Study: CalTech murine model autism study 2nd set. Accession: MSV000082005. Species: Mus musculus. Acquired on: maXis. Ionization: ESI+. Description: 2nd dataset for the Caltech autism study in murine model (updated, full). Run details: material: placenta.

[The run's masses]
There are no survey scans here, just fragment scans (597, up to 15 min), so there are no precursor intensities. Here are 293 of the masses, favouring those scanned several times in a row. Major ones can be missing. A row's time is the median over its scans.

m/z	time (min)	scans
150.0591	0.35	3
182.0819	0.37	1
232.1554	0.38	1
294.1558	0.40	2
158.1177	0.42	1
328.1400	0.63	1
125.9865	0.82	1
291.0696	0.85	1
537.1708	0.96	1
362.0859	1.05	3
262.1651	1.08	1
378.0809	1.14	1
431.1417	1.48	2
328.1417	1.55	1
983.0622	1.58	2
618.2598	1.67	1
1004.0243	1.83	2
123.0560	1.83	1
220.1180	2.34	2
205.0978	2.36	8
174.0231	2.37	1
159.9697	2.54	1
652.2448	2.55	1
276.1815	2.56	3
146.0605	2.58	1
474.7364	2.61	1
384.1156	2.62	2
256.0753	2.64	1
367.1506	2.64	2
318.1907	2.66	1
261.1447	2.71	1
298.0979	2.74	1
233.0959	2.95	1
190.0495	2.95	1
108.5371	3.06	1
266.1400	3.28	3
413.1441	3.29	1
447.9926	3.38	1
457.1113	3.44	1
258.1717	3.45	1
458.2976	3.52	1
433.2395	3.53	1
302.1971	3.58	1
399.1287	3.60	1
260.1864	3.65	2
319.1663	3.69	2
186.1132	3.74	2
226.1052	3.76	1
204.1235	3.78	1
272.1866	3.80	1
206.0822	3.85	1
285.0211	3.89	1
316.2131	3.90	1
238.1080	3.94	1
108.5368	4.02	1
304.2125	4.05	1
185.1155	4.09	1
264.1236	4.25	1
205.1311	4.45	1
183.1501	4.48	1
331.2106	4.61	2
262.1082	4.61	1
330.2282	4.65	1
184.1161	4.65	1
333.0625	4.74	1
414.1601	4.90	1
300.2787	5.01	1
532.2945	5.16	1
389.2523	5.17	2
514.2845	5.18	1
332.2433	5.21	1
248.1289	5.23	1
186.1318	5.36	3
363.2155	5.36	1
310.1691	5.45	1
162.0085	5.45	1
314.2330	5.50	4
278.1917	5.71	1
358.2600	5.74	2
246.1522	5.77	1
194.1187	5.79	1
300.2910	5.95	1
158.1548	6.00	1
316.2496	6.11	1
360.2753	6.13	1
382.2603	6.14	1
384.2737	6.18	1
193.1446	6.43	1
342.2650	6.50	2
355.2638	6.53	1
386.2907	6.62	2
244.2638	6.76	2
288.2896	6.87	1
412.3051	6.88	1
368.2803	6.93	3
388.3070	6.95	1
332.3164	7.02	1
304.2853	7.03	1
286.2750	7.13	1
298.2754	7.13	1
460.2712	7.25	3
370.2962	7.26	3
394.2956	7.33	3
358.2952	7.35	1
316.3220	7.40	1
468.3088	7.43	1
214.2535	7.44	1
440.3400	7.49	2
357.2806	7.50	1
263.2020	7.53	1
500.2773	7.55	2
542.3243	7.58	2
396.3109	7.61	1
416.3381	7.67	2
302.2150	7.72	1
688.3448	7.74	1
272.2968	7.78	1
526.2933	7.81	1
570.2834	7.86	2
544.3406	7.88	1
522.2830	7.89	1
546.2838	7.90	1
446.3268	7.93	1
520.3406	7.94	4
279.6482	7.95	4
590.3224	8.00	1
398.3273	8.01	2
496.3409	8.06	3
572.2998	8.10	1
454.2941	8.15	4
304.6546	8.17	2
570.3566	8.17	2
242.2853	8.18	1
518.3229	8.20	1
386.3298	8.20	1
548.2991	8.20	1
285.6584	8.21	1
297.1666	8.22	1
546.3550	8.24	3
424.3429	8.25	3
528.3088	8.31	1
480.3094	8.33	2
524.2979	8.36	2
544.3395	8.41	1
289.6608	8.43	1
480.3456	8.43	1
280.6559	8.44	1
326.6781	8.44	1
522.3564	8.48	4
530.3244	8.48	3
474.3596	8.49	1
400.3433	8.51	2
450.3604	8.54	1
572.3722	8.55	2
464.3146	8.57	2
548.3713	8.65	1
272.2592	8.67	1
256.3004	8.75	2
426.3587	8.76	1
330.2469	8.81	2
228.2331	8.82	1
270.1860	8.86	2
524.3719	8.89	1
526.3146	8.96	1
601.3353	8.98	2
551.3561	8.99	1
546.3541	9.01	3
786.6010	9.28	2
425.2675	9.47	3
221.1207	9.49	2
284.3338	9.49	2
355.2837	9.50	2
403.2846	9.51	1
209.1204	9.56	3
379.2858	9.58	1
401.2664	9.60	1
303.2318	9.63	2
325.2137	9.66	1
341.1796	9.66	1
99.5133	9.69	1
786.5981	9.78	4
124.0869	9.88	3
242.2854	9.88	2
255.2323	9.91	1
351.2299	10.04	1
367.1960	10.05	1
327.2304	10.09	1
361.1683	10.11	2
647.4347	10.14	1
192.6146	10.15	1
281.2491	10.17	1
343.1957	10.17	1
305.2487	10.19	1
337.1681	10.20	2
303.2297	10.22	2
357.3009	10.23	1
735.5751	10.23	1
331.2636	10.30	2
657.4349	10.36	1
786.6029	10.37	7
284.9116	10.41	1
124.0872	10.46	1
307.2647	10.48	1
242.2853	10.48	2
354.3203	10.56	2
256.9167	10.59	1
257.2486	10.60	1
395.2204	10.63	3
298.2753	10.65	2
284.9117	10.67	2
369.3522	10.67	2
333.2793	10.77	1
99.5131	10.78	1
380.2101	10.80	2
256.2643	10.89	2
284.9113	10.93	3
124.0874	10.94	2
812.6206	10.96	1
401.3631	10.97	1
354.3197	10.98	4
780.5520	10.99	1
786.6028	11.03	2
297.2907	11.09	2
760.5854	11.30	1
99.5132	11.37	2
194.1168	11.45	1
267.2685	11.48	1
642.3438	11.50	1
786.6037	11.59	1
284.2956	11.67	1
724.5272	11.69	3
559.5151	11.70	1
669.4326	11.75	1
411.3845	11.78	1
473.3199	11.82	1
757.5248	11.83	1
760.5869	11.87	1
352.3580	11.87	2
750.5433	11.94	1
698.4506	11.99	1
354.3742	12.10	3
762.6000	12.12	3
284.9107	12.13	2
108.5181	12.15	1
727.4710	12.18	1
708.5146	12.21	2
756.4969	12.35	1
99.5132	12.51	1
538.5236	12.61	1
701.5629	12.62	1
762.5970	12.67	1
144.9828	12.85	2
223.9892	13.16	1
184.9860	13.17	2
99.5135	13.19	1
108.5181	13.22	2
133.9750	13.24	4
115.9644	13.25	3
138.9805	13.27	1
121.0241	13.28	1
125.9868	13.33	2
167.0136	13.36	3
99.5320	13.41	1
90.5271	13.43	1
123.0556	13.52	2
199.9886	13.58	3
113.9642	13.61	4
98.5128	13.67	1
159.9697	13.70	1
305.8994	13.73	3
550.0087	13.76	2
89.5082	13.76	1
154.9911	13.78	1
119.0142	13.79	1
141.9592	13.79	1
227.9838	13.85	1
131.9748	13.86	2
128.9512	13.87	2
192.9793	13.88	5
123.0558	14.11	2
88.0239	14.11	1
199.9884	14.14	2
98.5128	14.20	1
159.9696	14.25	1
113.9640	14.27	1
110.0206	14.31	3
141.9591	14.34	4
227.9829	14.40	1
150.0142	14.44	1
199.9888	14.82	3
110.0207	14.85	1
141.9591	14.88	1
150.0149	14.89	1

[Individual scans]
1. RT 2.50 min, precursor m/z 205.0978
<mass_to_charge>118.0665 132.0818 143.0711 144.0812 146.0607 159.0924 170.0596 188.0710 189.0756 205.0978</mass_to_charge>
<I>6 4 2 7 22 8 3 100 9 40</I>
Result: C11H12N2O2, seen as [M+H]+. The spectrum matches Tryptophan, NC(Cc1c[nH]c2ccccc12)C(=O)O (MSI level 2). The spectrum does not separate it from O=C(O)CNCc1c[nH]c2ccccc12. Class: Organoheterocyclic compounds / Indoles and derivatives.
Assigned peaks: 205.0978 = precursor | 188.0710 = C11H10NO2+ (NH3 lost) | 170.0596 = C11H8NO+ (H2O + NH3 lost) | 159.0924 = C10H11N2+ (CH2O2 lost) | 146.0607 = C9H8NO+ (C2H5NO lost) | 144.0812 = C10H10N+ (CH3NO2 lost) | 132.0818 = C9H10N+ (C2H3NO2 lost)

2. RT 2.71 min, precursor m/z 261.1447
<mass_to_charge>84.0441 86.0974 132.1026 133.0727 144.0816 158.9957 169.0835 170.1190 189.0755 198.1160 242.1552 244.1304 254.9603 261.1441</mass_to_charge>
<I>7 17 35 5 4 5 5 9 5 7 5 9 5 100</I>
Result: Tentatively gamma-Glutamylleucine, CC(C)CC(NC(=O)CCC(N)C(=O)O)C(=O)O or a related isomer (C11H20N2O5, [M+H]+). (p = 0.56). Likely class: Carboxylic acids and derivatives.
Assigned peaks: 261.1441 = precursor | 189.0755 = C8H13O5+ (C3H8N2 lost) | 144.0816 = C10H10N+ | 132.1026 = C6H14NO2+ | 86.0974 = C5H12N+ | 84.0441 = C4H6NO+
Candidates for C11H20N2O5 [M+H]+, with the chance of each: gamma-Glutamylleucine, CC(C)CC(NC(=O)CCC(N)C(=O)O)C(=O)O: 0.44 | gamma-Glu-Ile, CCC(C)C(NC(=O)CCC(N)C(=O)O)C(=O)O: 0.21 | Glu-Leu, CC(C)CC(NC(=O)C(N)CCC(=O)O)C(=O)O: 0.04 | 2-[[(4S)-4-amino-4-carboxybutanoyl]amino]hexanoic acid, CCCCC(NC(=O)CCC(N)C(=O)O)C(=O)O: 0.03 | other: 0.28

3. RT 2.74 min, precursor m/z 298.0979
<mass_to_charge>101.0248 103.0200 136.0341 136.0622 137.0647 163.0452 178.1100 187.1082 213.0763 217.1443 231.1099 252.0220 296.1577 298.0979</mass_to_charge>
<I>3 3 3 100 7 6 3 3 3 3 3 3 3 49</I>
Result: Tentatively 5'-methylthioadenosine, CSCC1OC(n2cnc3c(N)ncnc32)C(O)C1O or a related isomer (C11H15N5O3S, [M+H]+). (p = 0.61).
Assigned peaks: 298.0979 = precursor | 136.0622 = C5H6N5+
Candidates for C11H15N5O3S [M+H]+, with the chance of each: 5'-methylthioadenosine, CSCC1OC(n2cnc3c(N)ncnc32)C(O)C1O: 0.35 | other: 0.65

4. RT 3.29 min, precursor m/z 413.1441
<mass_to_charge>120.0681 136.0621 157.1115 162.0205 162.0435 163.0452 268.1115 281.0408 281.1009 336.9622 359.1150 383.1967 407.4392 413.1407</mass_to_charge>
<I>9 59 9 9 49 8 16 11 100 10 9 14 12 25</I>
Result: Tentatively N6-Threonylcarbamoyladenosine, CC(O)C(NC(=O)Nc1ncnc2c1ncn2C1OC(CO)C(O)C1O)C(=O)O or a related isomer (C15H20N6O8, [M+H]+). (p = 0.61). Likely class: Purine nucleosides.
Assigned peaks: 413.1407 = precursor | 281.0408 = C11H9N2O7+ | 162.0435 = C8H6N2O2+• | 136.0621 = C5H6N5+
Candidates for C15H20N6O8 [M+H]+, with the chance of each: N6-Threonylcarbamoyladenosine, CC(O)C(NC(=O)Nc1ncnc2c1ncn2C1OC(CO)C(O)C1O)C(=O)O: 0.45 | other: 0.55

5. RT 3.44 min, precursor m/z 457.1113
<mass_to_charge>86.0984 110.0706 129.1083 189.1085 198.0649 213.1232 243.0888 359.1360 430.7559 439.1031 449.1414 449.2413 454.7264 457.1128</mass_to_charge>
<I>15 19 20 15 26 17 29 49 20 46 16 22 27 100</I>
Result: Tentatively flavin mononucleotide, Cc1cc2nc3c(O)nc(=O)nc-3n(CC(O)C(O)C(O)COP(=O)(O)O)c2cc1C (C17H21N4O9P, [M+H]+).

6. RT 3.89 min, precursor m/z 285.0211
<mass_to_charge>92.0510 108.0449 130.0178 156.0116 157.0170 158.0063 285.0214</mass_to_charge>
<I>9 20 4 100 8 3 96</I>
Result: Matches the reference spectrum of Sulfachloropyridazine. Formula C10H9ClN4O2S, ion [M+H]+, structure Nc1ccc(S(=O)(=O)Nc2ccc(Cl)nn2)cc1. Ambiguous: Sulfaclozine (Nc1ccc(S(=O)(=O)Nc2cncc(Cl)n2)cc1) fits too. Class: Benzenoids / Benzene and substituted derivatives.
Assigned peaks: 285.0214 = precursor | 156.0116 = C6H6NO2S+ | 130.0178 = C4H5ClN3+ | 108.0449 = C6H6NO+

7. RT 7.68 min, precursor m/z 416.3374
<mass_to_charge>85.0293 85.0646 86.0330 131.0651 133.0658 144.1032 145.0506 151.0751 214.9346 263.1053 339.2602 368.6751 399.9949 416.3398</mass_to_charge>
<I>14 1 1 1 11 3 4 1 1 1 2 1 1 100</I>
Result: acylcarnitine; CAR 16:0;O; C23H45NO5; [M+H]+. Only the carbons, unsaturation and extra oxygens of the chain are known.
Assigned peaks: 416.3398 = precursor | 151.0751 = C9H11O2+ | 145.0506 = C6H9O4+ | 133.0658 = C9H9O+ | 85.0646 = C5H9O+ | 85.0293 = C4H5O2+

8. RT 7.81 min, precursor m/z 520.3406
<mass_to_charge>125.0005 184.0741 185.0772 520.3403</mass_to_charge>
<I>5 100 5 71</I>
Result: Probably LPC 18:2, C26H50NO7P, as [M+H]+. (p = 0.84).
Assigned peaks: 520.3403 = precursor | 184.0741 = C5H15NO4P+ | 125.0005 = C2H6O4P+

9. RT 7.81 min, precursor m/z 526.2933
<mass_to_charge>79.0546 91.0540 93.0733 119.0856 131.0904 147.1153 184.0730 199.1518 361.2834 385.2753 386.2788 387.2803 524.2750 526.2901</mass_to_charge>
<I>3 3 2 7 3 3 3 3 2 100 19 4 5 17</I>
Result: [M+H]+ of LPE 22:6, C27H44NO7P (rule-based lipid annotation).
Assigned peaks: 526.2901 = precursor | 385.2753 = C25H37O3+ | 119.0856 = C9H11+

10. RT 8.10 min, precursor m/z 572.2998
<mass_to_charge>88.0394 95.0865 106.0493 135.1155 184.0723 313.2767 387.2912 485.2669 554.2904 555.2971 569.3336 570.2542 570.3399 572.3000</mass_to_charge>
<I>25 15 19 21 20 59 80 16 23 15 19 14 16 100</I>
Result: A weak lead: LPS 22:5, C28H46NO9P, [M+H]+. (p = 0.58).
Assigned peaks: 572.3000 = precursor | 555.2971 = C28H46NO8P+• | 554.2904 = C28H45NO8P+ (H2O lost) | 485.2669 = C25H42O7P+ (C3H5NO2 lost) | 387.2912 = C25H39O3+ | 313.2767 = C22H35N+• | 106.0493 = C3H8NO3+ | 95.0865 = C7H11+ | 88.0394 = C3H6NO2+

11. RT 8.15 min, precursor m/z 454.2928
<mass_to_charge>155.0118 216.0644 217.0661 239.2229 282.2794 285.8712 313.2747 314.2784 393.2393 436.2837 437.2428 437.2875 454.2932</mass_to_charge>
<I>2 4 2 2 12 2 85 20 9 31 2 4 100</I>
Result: Lipid: LPE 16:0 (C21H44NO7P, [M+H]+). Branching and the place of the chain on the backbone are not determined.
Assigned peaks: 454.2932 = precursor | 436.2837 = C21H43NO6P+ (H2O lost) | 393.2393 = C19H38O6P+ (C2H7NO lost) | 313.2747 = C19H37O3+ | 282.2794 = C18H36NO+ | 216.0644 = C5H15NO6P+

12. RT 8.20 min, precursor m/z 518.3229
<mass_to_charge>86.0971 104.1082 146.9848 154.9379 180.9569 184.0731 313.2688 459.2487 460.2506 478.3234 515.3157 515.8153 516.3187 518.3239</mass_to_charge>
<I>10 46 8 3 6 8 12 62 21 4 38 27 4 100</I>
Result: A weak lead: LPC 16:0, C24H50NO7P, [M+Na]+. A better scan would help confirm this. (p = 0.69).
Assigned peaks: 518.3239 = precursor | 459.2487 = C21H41NaO7P+ (C3H9N lost) | 154.9379 = CO7P+ | 146.9848 = C4H4O4P+ | 104.1082 = C5H14NO+ | 86.0971 = C5H12N+

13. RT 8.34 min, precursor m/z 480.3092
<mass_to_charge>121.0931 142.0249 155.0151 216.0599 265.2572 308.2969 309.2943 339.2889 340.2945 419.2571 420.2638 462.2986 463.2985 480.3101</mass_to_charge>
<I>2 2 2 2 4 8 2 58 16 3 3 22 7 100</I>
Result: Fragments are those of a lysophosphatidylethanolamine. Mass fits LPE 18:1, C23H46NO7P, as [M+H]+. The chain is known only by its carbons and double bonds.
Assigned peaks: 480.3101 = precursor | 462.2986 = C23H45NO6P+ (H2O lost) | 419.2571 = C21H40O6P+ (C2H7NO lost) | 339.2889 = C21H39O3+

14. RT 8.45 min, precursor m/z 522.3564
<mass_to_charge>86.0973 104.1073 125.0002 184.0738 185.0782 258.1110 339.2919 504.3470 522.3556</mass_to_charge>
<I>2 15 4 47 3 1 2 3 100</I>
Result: Fragments are those of a lysophosphatidylcholine. Mass fits LPC 18:1, C26H52NO7P, as [M+H]+.
Assigned peaks: 522.3556 = precursor | 504.3470 = C26H51NO6P+ (H2O lost) | 184.0738 = C5H15NO4P+ | 125.0002 = C2H6O4P+ | 104.1073 = C5H14NO+ | 86.0973 = C5H12N+

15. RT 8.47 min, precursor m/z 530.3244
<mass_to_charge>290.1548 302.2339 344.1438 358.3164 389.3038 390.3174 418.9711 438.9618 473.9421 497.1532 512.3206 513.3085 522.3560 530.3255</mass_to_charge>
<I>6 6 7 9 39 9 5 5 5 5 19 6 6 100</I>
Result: Lipid: LPE 22:4 (C27H48NO7P, [M+H]+).
Assigned peaks: 530.3255 = precursor | 302.2339 = C16H32NO4+ | 290.1548 = C20H20NO+

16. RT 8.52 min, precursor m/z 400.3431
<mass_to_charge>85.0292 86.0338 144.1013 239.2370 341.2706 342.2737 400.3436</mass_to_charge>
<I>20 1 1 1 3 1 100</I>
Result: Fragments are those of a acylcarnitine. Mass fits CAR 16:0, C23H45NO4, as [M+H]+.
Assigned peaks: 400.3436 = precursor | 341.2706 = C20H37O4+ (C3H9N lost) | 239.2370 = C16H31O+ | 144.1013 = C7H14NO2+ | 85.0292 = C4H5O2+

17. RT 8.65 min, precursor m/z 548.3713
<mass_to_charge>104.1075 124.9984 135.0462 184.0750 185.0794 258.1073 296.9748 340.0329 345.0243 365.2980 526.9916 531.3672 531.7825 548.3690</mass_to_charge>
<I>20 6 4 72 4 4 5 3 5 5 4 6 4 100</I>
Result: [M+H]+ of LPC 20:2, C28H54NO7P (rule-based lipid annotation).
Assigned peaks: 548.3690 = precursor | 104.1075 = C5H14NO+

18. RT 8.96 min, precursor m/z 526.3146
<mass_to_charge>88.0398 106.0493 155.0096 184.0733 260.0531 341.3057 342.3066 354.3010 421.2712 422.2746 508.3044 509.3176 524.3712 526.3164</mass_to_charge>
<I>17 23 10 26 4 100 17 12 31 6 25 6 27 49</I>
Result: [M+H]+ of LPS 18:0, C24H48NO9P. (p = 0.94).
Assigned peaks: 526.3164 = precursor | 508.3044 = C24H47NO8P+ (H2O lost) | 421.2712 = C21H42O6P+ | 354.3010 = C21H40NO3+ | 341.3057 = C21H41O3+ | 184.0733 = C5H15NO4P+ | 106.0493 = C3H8NO3+ | 88.0398 = C3H6NO2+

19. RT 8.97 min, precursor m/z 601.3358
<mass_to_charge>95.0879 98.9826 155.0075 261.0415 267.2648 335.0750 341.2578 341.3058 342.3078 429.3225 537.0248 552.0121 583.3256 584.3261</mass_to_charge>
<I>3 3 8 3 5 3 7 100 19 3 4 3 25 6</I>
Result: Probably LPI 18:0, C27H53O12P, as [M+H]+. A better scan would help confirm this. (p = 0.75).
Assigned peaks: 583.3256 = C27H52O11P+ (H2O lost) | 341.3058 = C21H41O3+

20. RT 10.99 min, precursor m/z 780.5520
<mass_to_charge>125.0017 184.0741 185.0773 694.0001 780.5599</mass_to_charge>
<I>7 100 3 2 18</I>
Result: Level 3: PC 36:5 | C44H78NO8P | [M+H]+.
Assigned peaks: 780.5599 = precursor | 184.0741 = C5H15NO4P+

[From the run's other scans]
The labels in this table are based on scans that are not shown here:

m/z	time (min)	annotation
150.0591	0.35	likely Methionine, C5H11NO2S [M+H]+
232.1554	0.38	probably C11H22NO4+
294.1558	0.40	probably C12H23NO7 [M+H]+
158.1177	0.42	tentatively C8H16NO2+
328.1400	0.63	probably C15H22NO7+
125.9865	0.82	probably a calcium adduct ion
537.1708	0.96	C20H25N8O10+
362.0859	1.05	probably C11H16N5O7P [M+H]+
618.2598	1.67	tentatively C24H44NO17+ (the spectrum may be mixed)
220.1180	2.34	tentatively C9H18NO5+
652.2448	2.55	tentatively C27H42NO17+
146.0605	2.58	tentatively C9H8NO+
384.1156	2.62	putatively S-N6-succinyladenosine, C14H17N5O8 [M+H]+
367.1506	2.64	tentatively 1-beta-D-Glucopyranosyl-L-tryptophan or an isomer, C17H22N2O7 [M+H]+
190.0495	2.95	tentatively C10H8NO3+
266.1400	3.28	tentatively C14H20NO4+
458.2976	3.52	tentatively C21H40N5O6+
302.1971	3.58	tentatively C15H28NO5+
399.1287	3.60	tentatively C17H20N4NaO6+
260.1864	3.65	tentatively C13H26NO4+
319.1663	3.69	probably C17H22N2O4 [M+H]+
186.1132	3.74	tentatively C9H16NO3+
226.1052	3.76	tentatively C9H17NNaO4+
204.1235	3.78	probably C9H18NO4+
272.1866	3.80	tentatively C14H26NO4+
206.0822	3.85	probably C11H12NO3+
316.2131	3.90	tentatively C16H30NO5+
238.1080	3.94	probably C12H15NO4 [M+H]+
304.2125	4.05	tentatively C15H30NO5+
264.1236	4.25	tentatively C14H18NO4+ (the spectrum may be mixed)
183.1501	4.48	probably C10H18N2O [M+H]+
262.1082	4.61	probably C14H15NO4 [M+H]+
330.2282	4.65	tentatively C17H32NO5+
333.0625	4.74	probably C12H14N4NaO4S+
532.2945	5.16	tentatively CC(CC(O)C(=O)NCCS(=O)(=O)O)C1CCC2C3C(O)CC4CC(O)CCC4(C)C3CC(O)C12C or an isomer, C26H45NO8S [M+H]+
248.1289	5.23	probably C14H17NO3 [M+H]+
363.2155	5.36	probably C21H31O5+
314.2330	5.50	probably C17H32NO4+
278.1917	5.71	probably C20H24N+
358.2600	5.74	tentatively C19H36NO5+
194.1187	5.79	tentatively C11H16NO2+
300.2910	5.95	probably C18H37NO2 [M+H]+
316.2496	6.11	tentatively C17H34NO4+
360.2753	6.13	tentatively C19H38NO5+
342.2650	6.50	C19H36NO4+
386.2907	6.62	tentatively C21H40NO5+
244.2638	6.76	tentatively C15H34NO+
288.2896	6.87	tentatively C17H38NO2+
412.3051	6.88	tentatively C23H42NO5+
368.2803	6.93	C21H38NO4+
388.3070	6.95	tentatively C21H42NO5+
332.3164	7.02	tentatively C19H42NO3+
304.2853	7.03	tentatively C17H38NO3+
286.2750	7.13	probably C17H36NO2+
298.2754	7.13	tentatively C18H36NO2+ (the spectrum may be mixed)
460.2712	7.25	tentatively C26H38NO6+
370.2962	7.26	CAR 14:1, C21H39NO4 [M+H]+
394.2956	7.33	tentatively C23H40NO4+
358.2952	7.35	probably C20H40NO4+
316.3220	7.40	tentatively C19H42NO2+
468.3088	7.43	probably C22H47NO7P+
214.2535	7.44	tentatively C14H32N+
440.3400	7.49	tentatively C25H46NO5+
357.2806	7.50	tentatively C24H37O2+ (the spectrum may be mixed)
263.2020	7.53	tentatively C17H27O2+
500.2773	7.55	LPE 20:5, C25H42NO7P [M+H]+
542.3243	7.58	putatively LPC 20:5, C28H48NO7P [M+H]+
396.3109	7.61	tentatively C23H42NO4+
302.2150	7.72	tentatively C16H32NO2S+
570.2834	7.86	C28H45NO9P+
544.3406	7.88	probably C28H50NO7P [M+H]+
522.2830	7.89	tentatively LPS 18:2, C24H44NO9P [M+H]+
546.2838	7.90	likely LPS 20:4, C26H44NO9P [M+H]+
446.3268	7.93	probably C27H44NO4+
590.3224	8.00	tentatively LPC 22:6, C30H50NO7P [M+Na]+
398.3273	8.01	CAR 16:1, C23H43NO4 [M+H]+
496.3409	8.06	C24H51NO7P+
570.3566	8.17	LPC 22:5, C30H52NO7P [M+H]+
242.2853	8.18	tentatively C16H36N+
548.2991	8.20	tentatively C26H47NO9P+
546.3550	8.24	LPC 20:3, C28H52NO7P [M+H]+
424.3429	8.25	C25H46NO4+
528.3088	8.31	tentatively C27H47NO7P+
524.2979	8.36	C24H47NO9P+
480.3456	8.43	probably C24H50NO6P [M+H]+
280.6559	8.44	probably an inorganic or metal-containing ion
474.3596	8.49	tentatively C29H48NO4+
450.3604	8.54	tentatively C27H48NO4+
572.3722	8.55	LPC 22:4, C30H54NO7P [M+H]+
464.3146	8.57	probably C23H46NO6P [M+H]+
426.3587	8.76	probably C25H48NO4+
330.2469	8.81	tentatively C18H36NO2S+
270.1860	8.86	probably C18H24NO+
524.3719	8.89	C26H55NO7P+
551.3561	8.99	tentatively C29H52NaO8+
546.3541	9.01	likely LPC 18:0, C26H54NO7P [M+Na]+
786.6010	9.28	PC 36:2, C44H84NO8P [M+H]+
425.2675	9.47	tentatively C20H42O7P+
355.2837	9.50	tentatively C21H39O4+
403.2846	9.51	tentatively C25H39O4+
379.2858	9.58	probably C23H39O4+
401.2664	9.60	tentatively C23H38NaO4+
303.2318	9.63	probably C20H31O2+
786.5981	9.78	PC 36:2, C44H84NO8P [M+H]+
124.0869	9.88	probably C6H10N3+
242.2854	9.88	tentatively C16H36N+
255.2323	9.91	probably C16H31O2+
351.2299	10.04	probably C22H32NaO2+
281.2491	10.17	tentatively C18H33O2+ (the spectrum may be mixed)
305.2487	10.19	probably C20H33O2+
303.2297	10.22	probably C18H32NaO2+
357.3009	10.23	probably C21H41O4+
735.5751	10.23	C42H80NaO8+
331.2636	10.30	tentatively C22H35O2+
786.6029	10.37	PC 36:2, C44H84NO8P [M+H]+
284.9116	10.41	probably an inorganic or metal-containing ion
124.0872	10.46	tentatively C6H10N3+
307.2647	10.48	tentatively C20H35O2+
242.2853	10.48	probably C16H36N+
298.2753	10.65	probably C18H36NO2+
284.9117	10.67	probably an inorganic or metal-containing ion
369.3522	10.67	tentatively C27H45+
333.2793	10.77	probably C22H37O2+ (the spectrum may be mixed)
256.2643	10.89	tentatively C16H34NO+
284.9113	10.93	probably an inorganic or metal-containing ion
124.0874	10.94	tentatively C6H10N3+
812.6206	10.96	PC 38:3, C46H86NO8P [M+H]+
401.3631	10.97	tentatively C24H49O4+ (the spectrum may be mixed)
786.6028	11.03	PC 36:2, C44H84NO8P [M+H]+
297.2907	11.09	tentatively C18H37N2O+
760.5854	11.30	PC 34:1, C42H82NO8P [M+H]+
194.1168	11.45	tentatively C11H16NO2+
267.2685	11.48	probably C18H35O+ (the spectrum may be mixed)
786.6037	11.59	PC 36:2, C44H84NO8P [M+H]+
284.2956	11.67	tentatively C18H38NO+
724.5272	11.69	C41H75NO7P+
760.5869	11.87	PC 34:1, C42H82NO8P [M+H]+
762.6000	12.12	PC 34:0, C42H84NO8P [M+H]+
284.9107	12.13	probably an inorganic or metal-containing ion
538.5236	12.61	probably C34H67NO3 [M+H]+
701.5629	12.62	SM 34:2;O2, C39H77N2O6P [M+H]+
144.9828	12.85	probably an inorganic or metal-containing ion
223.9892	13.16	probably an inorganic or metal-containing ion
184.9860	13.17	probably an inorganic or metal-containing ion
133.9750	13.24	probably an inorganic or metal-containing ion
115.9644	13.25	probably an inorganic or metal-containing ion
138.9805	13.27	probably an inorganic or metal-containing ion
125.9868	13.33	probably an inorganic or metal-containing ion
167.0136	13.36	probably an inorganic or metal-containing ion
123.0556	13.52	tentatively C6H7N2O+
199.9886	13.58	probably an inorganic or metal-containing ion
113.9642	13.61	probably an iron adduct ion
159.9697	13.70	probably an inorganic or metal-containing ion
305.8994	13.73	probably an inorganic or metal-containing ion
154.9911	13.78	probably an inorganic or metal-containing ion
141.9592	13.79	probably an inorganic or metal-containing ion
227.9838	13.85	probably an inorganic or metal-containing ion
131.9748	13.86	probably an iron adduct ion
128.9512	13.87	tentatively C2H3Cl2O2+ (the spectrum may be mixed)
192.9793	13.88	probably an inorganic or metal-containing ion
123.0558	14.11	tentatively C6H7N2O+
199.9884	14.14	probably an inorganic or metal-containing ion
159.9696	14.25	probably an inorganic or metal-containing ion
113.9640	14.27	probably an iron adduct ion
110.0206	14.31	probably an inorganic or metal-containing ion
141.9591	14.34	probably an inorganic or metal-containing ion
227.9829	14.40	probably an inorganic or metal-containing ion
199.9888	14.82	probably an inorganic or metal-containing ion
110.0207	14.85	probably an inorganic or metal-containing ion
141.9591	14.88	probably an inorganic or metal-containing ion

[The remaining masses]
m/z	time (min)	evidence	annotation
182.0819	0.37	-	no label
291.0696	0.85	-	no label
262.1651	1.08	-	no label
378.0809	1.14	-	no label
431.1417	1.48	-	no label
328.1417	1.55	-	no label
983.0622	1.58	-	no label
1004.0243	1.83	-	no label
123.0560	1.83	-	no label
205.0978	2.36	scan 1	putatively Tryptophan or an isomer, C11H12N2O2 [M+H]+
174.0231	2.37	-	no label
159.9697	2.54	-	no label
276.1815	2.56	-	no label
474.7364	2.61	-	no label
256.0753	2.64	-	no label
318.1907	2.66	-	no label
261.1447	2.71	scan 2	tentatively gamma-Glutamylleucine or an isomer, C11H20N2O5 [M+H]+
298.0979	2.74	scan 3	tentatively 5'-methylthioadenosine or an isomer, C11H15N5O3S [M+H]+
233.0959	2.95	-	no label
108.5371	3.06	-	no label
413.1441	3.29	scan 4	tentatively N6-Threonylcarbamoyladenosine or an isomer, C15H20N6O8 [M+H]+
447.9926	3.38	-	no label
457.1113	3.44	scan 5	tentatively flavin mononucleotide, C17H21N4O9P [M+H]+
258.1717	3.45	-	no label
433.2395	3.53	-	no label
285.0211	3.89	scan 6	putatively Sulfachloropyridazine or an isomer, C10H9ClN4O2S [M+H]+, often an added standard
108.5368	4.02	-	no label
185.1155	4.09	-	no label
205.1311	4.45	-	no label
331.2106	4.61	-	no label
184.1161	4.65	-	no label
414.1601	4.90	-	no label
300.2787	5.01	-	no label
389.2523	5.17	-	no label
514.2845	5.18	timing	probably [M+H-H2O]+ of the molecule that gives 532.2945 (C26H45NO8S)
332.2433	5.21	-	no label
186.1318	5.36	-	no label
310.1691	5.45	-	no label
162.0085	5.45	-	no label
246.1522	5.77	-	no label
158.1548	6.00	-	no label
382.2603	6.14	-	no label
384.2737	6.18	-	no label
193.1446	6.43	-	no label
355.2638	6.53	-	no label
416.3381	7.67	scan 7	CAR 16:0;O, C23H45NO5 [M+H]+
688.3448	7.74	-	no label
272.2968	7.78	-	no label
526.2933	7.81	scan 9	LPE 22:6, C27H44NO7P [M+H]+
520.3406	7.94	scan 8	likely LPC 18:2, C26H50NO7P [M+H]+
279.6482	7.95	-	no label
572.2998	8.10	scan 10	tentatively LPS 22:5, C28H46NO9P [M+H]+
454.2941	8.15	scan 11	LPE 16:0, C21H44NO7P [M+H]+
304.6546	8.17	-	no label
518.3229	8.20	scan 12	tentatively LPC 16:0, C24H50NO7P [M+Na]+
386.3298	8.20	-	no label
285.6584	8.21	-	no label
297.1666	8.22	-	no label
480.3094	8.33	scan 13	LPE 18:1, C23H46NO7P [M+H]+
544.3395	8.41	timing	probably [M+Na]+ of the molecule that gives 522.3564 (LPC 18:1)
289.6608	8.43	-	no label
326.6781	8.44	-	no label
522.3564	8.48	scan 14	LPC 18:1, C26H52NO7P [M+H]+
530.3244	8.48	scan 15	LPE 22:4, C27H48NO7P [M+H]+
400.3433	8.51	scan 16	CAR 16:0, C23H45NO4 [M+H]+
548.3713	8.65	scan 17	LPC 20:2, C28H54NO7P [M+H]+
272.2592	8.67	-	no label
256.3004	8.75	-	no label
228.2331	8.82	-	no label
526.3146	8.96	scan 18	LPS 18:0, C24H48NO9P [M+H]+
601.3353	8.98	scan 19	likely LPI 18:0, C27H53O12P [M+H]+
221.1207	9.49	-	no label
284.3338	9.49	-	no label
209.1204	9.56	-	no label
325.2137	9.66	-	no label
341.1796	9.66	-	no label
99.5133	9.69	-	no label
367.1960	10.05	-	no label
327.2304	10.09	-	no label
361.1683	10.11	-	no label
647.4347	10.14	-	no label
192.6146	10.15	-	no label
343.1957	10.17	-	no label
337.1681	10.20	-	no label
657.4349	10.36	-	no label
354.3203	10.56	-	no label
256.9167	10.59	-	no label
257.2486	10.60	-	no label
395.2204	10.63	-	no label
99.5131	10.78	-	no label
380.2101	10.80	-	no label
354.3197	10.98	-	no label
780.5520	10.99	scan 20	PC 36:5, C44H78NO8P [M+H]+
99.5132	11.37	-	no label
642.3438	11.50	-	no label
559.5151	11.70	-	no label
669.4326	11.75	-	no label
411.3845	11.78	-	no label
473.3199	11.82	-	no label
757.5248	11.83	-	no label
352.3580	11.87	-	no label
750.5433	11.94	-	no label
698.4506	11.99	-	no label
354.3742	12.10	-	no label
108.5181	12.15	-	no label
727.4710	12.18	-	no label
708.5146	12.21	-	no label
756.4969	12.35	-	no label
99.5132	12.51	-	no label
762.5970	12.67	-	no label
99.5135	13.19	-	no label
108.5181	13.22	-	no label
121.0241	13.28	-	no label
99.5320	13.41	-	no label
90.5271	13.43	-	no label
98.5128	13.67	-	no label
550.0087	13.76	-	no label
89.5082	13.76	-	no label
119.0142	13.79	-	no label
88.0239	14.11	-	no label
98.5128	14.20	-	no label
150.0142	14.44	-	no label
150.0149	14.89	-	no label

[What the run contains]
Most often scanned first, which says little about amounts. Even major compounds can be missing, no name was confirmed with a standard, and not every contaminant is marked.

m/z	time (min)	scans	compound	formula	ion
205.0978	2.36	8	putatively Tryptophan or an isomer	C11H12N2O2	[M+H]+
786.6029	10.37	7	PC 36:2	C44H84NO8P	[M+H]+
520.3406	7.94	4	likely LPC 18:2	C26H50NO7P	[M+H]+
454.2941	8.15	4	LPE 16:0	C21H44NO7P	[M+H]+
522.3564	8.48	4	LPC 18:1	C26H52NO7P	[M+H]+
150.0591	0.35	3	likely Methionine	C5H11NO2S	[M+H]+
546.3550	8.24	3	LPC 20:3	C28H52NO7P	[M+H]+
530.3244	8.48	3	LPE 22:4	C27H48NO7P	[M+H]+
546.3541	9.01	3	likely LPC 18:0	C26H54NO7P	[M+Na]+
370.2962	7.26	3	CAR 14:1	C21H39NO4	[M+H]+
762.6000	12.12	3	PC 34:0	C42H84NO8P	[M+H]+
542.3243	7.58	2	putatively LPC 20:5	C28H48NO7P	[M+H]+
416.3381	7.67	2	CAR 16:0;O	C23H45NO5	[M+H]+
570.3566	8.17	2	LPC 22:5	C30H52NO7P	[M+H]+
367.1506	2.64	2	tentatively 1-beta-D-Glucopyranosyl-L-tryptophan or an isomer	C17H22N2O7	[M+H]+
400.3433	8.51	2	CAR 16:0	C23H45NO4	[M+H]+
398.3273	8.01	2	CAR 16:1	C23H43NO4	[M+H]+
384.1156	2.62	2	putatively S-N6-succinyladenosine	C14H17N5O8	[M+H]+
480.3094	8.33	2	LPE 18:1	C23H46NO7P	[M+H]+
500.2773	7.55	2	LPE 20:5	C25H42NO7P	[M+H]+
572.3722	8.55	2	LPC 22:4	C30H54NO7P	[M+H]+
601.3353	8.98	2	likely LPI 18:0	C27H53O12P	[M+H]+
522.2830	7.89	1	tentatively LPS 18:2	C24H44NO9P	[M+H]+
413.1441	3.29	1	tentatively N6-Threonylcarbamoyladenosine or an isomer	C15H20N6O8	[M+H]+
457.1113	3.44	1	tentatively flavin mononucleotide	C17H21N4O9P	[M+H]+
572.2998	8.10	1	tentatively LPS 22:5	C28H46NO9P	[M+H]+
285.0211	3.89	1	putatively Sulfachloropyridazine or an isomer, often an added standard	C10H9ClN4O2S	[M+H]+
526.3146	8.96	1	LPS 18:0	C24H48NO9P	[M+H]+
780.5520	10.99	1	PC 36:5	C44H78NO8P	[M+H]+
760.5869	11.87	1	PC 34:1	C42H82NO8P	[M+H]+
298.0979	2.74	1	tentatively 5'-methylthioadenosine or an isomer	C11H15N5O3S	[M+H]+
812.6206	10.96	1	PC 38:3	C46H86NO8P	[M+H]+
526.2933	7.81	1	LPE 22:6	C27H44NO7P	[M+H]+
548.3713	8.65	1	LPC 20:2	C28H54NO7P	[M+H]+
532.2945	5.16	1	tentatively CC(CC(O)C(=O)NCCS(=O)(=O)O)C1CCC2C3C(O)CC4CC(O)CCC4(C)C3CC(O)C12C or an isomer	C26H45NO8S	[M+H]+
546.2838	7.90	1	likely LPS 20:4	C26H44NO9P	[M+H]+
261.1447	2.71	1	tentatively gamma-Glutamylleucine or an isomer	C11H20N2O5	[M+H]+
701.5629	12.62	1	SM 34:2;O2	C39H77N2O6P	[M+H]+
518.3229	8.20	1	tentatively LPC 16:0	C24H50NO7P	[M+Na]+
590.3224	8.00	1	tentatively LPC 22:6	C30H50NO7P	[M+Na]+